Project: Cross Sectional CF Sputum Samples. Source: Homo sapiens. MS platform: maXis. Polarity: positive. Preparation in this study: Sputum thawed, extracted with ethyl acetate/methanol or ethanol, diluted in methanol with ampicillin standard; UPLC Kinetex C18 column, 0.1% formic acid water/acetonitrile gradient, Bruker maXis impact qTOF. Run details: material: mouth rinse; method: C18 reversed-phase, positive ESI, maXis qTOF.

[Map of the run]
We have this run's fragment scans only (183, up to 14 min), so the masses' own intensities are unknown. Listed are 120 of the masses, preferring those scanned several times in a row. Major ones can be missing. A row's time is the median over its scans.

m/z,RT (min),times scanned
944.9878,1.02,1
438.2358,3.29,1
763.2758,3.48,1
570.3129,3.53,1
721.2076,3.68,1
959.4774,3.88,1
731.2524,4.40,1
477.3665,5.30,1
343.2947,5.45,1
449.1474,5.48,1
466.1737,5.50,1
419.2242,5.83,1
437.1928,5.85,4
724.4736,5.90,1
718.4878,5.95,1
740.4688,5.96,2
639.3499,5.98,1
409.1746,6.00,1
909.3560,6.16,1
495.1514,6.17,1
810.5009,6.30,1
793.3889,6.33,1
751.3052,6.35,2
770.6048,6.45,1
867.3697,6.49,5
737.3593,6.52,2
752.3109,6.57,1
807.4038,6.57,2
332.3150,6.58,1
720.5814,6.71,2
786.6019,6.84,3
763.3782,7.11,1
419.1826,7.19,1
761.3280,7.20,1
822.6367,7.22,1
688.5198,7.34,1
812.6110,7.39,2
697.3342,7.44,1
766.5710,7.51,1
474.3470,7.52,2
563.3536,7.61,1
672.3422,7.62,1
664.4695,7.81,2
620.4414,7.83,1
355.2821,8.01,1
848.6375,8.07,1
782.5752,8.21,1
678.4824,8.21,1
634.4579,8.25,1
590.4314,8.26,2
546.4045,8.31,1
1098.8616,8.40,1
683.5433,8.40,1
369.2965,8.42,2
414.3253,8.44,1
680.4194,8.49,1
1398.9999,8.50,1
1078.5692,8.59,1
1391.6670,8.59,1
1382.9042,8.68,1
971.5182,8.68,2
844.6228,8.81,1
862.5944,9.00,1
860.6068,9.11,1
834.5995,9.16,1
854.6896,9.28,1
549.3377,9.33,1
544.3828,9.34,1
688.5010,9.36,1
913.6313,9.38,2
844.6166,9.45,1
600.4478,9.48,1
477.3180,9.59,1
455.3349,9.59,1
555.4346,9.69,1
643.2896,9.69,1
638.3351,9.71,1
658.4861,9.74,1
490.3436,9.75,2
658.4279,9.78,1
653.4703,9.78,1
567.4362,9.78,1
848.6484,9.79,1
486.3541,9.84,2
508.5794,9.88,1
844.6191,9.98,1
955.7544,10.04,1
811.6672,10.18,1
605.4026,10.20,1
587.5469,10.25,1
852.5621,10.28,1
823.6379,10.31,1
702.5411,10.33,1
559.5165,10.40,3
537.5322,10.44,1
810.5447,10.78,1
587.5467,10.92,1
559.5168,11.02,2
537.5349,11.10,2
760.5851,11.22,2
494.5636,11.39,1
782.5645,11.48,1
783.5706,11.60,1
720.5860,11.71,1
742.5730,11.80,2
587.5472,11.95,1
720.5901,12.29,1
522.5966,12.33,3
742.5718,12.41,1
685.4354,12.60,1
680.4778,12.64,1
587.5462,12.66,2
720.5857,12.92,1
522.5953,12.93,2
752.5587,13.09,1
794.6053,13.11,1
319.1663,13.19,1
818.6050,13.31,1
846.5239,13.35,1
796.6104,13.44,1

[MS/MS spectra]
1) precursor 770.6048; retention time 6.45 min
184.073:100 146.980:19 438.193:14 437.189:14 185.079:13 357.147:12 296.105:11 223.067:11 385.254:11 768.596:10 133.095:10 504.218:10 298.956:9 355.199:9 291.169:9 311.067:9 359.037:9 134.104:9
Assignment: Likely the lipid PC O-36:3 (C44H84NO7P, [M+H]+). (p = 0.74).
Fragment ions: 385.254: C28H33O+

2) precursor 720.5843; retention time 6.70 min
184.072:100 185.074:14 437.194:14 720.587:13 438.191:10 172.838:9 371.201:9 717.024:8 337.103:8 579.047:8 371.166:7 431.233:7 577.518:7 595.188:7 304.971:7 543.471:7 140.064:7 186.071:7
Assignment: A weak lead: PC O-32:0, C40H82NO7P, [M+H]+. A better scan would help confirm this. (p = 0.65).
Fragment ions: 577.518: C37H69O4+; 720.587: precursor

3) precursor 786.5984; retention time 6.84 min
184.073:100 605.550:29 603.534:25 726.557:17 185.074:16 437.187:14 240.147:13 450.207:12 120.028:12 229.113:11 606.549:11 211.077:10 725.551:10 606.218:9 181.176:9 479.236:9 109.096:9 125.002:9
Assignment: Lipid: PC 36:2 (C44H84NO8P, [M+H]+).
Fragment ions: 211.077: C14H11O2+; 603.534: C39H71O4+; 605.550: C39H73O4+; 725.551: C42H78O7P+; 726.557: C42H79O7P+•

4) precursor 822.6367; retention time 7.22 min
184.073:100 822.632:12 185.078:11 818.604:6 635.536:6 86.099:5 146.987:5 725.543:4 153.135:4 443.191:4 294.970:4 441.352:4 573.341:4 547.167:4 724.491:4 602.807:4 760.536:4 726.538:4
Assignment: Lipid PC O-40:5 (C48H88NO7P, [M+H]+); chains and positions are not fixed. (p = 0.90).
Fragment ions: 635.536: C36H76O6P+; 725.543: C42H78O7P+; 822.632: precursor

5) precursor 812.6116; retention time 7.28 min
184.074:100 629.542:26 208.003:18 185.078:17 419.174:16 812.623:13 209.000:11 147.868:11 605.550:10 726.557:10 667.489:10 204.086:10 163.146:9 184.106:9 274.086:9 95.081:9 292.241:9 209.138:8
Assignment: [M+H]+ of PC 38:3, C46H86NO8P (rule-based lipid annotation).
Fragment ions: 204.086: C8H14NO5+; 209.000: C9H6O4P+; 209.138: C9H21O5+; 605.550: C39H73O4+; 726.557: C45H77NO4P+; 812.623: precursor

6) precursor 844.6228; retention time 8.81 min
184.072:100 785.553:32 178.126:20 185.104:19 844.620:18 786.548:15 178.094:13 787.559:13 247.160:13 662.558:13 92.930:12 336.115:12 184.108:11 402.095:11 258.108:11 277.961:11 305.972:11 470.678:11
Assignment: A weak lead: PC O-42:8, C50H86NO7P, [M+H]+. A better scan would help confirm this. (p = 0.66).
Fragment ions: 184.108: C6H19NO3P+; 785.553: C47H78O7P+; 786.548: C46H77NO7P+; 787.559: C47H80O7P+; 844.620: precursor

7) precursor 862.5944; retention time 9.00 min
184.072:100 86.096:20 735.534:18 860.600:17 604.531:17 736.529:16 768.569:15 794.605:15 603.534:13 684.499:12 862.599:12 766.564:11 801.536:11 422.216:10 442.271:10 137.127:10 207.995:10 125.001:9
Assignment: A weak lead: PS O-43:7, C49H84NO9P, [M+H]+. (p = 0.57).
Fragment ions: 86.096: C5H12N+; 603.534: C39H71O4+; 604.531: C38H70NO4+; 684.499: C38H71NO7P+; 735.534: C43H76O7P+; 736.529: C42H75NO7P+; 768.569: C47H79NO5P+; 862.599: precursor

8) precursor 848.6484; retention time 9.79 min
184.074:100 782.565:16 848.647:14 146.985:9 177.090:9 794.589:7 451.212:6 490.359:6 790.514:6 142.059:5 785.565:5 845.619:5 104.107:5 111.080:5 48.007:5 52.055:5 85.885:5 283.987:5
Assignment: A weak lead: PC O-42:6, C50H90NO7P, [M+H]+. A better scan would help confirm this. (p = 0.68).
Fragment ions: 104.107: C5H14NO+; 111.080: C7H11O+; 848.647: precursor

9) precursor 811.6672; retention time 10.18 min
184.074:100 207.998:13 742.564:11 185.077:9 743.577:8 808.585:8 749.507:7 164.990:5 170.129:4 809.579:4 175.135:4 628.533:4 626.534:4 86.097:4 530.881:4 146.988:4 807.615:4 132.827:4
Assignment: Lipid: SM 42:3;O2 (C47H91N2O6P, [M+H]+).
Fragment ions: 86.097: C5H12N+

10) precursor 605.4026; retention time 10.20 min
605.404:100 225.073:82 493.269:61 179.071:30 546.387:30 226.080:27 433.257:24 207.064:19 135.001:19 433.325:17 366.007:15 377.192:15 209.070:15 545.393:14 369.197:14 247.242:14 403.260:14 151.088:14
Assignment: Ion C33H58NaO8+, likely [M+Na]+ of C33H58O8; structure open. A better scan would help confirm this. (p = 0.72).
Fragment ions: 179.071: C10H11O3+; 225.073: C9H14NaO5+; 247.242: C18H31+; 377.192: C19H30NaO6+; 433.257: C23H38NaO6+; 546.387: C31H55NaO6+•; 605.404: precursor

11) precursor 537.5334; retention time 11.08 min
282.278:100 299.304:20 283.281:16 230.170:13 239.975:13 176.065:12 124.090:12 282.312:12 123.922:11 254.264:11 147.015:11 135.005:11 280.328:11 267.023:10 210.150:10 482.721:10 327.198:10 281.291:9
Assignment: Ion C34H69N2O2+, likely [M+H]+ of C34H68N2O2; structure open.

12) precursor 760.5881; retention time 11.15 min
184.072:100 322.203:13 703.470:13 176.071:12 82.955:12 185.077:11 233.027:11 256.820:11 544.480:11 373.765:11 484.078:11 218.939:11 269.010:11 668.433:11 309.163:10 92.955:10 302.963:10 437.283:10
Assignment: phosphatidylcholine; PC 34:1; C42H82NO8P; [M+H]+.
Fragment ions: 176.071: C10H10NO2+; 322.203: C18H28NO4+

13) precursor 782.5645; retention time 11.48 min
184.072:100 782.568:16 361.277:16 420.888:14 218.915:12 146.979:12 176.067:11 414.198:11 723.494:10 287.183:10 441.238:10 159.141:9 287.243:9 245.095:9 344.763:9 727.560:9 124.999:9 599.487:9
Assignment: Likely the lipid PC 36:4 (C44H80NO8P, [M+H]+). (p = 0.74).
Fragment ions: 124.999: C2H6O4P+; 361.277: C26H35N+•; 441.238: C23H38O6P+; 723.494: C41H72O8P+; 727.560: C42H80O7P+; 782.568: precursor

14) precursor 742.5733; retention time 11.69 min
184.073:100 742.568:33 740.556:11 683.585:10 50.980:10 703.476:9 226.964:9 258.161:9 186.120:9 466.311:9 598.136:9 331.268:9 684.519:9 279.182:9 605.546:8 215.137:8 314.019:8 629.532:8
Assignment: Lipid: PC O-34:3 (C42H80NO7P, [M+H]+).
Fragment ions: 605.546: C39H73O4+; 742.568: precursor

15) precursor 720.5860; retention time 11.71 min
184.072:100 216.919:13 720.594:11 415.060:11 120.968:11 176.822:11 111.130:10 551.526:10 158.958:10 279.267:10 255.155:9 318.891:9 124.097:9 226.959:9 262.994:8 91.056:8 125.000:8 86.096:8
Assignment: ether phosphatidylcholine; PC O-32:0; C40H82NO7P; [M+H]+.
Fragment ions: 86.096: C5H12N+; 120.968: C2H2O4P+; 125.000: C2H6O4P+; 279.267: C19H35O+; 720.594: precursor

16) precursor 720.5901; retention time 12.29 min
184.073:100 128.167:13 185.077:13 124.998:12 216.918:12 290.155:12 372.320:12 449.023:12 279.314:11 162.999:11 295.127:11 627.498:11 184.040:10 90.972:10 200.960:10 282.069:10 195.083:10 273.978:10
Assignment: ether phosphatidylcholine; PC O-32:0; C40H82NO7P; [M+H]+.

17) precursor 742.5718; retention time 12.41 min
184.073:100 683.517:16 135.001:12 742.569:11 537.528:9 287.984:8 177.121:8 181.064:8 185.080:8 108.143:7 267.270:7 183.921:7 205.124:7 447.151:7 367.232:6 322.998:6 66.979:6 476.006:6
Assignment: Likely the lipid PC O-34:3 (C42H80NO7P, [M+H]+). (p = 0.74).
Fragment ions: 181.064: C13H9O+; 185.080: C9H13O4+; 205.124: C13H17O2+; 742.569: precursor

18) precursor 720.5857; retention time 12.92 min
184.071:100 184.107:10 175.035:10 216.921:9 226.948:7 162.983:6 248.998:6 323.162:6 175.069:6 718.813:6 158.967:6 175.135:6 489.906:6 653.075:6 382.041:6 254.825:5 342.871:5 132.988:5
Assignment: ether phosphatidylcholine; PC O-32:0; C40H82NO7P; [M+H]+. Sum composition; the individual chains are not resolved.

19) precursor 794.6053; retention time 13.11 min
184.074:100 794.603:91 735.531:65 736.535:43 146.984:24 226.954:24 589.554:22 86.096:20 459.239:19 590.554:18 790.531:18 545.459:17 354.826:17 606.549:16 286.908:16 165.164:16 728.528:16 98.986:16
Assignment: A weak lead: PC O-38:5, C46H84NO7P, [M+H]+. (p = 0.57).
Fragment ions: 86.096: C5H12N+; 146.984: C4H4O4P+; 165.164: C12H21+; 459.239: C22H38NO7P+•; 545.459: C35H61O4+; 589.554: C39H73O3+; 735.531: C43H76O7P+; 736.535: C43H77O7P+•; 794.603: precursor

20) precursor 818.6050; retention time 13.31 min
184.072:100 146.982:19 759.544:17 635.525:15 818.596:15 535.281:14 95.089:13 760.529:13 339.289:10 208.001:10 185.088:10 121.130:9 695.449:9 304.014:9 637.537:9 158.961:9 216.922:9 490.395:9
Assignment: Likely the lipid PC O-40:7 (C48H84NO7P, [M+H]+). (p = 0.74).
Fragment ions: 208.001: C5H7NO6P+; 339.289: C21H39O3+; 535.281: C29H44O7P+; 760.529: C44H75NO7P+

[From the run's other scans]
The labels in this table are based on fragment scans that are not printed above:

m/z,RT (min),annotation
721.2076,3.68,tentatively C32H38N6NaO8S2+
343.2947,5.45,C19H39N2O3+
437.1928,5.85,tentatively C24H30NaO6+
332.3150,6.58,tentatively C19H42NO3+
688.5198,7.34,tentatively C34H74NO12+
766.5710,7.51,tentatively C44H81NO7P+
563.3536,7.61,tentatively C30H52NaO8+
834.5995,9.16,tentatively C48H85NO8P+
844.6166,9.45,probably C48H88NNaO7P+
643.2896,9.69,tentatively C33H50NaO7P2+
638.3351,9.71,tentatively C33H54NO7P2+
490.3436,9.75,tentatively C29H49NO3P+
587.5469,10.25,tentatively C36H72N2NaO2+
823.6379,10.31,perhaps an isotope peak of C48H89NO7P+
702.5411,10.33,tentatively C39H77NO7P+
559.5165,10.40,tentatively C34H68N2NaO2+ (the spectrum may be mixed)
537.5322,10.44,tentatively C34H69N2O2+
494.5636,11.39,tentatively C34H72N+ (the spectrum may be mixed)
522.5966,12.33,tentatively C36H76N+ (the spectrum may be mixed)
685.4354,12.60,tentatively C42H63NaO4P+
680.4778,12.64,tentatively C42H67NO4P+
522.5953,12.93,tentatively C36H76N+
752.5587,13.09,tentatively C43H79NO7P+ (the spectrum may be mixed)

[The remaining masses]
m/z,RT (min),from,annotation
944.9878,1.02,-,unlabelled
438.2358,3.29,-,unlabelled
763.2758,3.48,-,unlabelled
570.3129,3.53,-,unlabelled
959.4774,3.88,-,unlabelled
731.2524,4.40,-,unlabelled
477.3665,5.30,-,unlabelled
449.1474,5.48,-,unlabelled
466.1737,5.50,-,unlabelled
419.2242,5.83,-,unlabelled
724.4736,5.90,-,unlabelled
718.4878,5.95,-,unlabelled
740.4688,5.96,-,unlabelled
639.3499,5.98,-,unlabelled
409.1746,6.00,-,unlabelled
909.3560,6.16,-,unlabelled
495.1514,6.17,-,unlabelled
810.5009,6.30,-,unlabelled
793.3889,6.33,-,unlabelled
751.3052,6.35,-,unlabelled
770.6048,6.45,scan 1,"likely PC O-36:3, C44H84NO7P [M+H]+"
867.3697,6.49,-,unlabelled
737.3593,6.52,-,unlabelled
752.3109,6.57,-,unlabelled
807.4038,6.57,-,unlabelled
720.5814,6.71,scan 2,"tentatively PC O-32:0, C40H82NO7P [M+H]+"
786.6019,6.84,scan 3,"PC 36:2, C44H84NO8P [M+H]+"
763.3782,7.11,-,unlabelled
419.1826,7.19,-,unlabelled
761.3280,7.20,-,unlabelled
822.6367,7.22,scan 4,"PC O-40:5, C48H88NO7P [M+H]+"
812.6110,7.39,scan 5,"PC 38:3, C46H86NO8P [M+H]+"
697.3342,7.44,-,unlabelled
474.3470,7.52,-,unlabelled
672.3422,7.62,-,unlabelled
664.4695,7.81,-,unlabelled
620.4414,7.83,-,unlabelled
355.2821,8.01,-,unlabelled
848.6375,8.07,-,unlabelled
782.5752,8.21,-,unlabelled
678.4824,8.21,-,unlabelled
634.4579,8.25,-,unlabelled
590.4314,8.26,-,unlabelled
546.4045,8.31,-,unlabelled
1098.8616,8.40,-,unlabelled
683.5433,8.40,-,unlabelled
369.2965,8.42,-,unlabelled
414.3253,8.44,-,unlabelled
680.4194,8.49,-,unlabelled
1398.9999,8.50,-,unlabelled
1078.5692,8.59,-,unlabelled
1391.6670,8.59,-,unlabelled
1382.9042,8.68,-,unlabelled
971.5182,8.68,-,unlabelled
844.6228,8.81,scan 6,"tentatively PC O-42:8, C50H86NO7P [M+H]+"
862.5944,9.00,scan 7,"tentatively PS O-43:7, C49H84NO9P [M+H]+"
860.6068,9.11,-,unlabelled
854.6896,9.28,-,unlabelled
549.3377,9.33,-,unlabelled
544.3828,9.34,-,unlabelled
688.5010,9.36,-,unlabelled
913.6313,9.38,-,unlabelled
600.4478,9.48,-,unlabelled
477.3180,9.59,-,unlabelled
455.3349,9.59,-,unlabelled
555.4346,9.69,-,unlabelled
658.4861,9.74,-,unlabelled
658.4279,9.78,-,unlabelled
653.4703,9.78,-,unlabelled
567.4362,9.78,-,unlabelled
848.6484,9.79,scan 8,"tentatively PC O-42:6, C50H90NO7P [M+H]+"
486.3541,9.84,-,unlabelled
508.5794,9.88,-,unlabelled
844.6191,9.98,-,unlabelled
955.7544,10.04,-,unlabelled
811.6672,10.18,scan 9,"SM 42:3;O2, C47H91N2O6P [M+H]+"
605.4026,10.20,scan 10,probably C33H58O8 [M+Na]+
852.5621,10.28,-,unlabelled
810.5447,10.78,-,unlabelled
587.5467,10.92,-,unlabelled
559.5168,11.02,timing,probably [M+Na]+ of the molecule that gives 537.5349 (C34H68N2O2)
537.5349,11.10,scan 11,probably C34H68N2O2 [M+H]+
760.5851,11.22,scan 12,"PC 34:1, C42H82NO8P [M+H]+"
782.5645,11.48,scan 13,"likely PC 36:4, C44H80NO8P [M+H]+"
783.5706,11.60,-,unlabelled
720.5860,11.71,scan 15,"PC O-32:0, C40H82NO7P [M+H]+"
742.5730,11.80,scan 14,"PC O-34:3, C42H80NO7P [M+H]+"
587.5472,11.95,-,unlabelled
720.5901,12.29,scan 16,"PC O-32:0, C40H82NO7P [M+H]+"
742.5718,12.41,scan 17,"likely PC O-34:3, C42H80NO7P [M+H]+"
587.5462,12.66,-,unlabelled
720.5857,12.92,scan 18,"PC O-32:0, C40H82NO7P [M+H]+"
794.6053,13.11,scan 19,"tentatively PC O-38:5, C46H84NO7P [M+H]+"
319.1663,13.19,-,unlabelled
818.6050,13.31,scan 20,"likely PC O-40:7, C48H84NO7P [M+H]+"
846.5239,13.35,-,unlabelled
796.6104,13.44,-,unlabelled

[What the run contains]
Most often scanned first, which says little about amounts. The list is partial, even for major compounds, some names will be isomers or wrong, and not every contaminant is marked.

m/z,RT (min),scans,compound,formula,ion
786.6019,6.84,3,PC 36:2,C44H84NO8P,[M+H]+
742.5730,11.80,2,PC O-34:3,C42H80NO7P,[M+H]+
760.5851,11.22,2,PC 34:1,C42H82NO8P,[M+H]+
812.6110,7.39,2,PC 38:3,C46H86NO8P,[M+H]+
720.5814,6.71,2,tentatively PC O-32:0,C40H82NO7P,[M+H]+
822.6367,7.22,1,PC O-40:5,C48H88NO7P,[M+H]+
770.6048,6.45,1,likely PC O-36:3,C44H84NO7P,[M+H]+
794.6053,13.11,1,tentatively PC O-38:5,C46H84NO7P,[M+H]+
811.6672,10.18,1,SM 42:3;O2,C47H91N2O6P,[M+H]+
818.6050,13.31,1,likely PC O-40:7,C48H84NO7P,[M+H]+
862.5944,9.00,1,tentatively PS O-43:7,C49H84NO9P,[M+H]+
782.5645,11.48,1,likely PC 36:4,C44H80NO8P,[M+H]+
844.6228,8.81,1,tentatively PC O-42:8,C50H86NO7P,[M+H]+
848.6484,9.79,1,tentatively PC O-42:6,C50H90NO7P,[M+H]+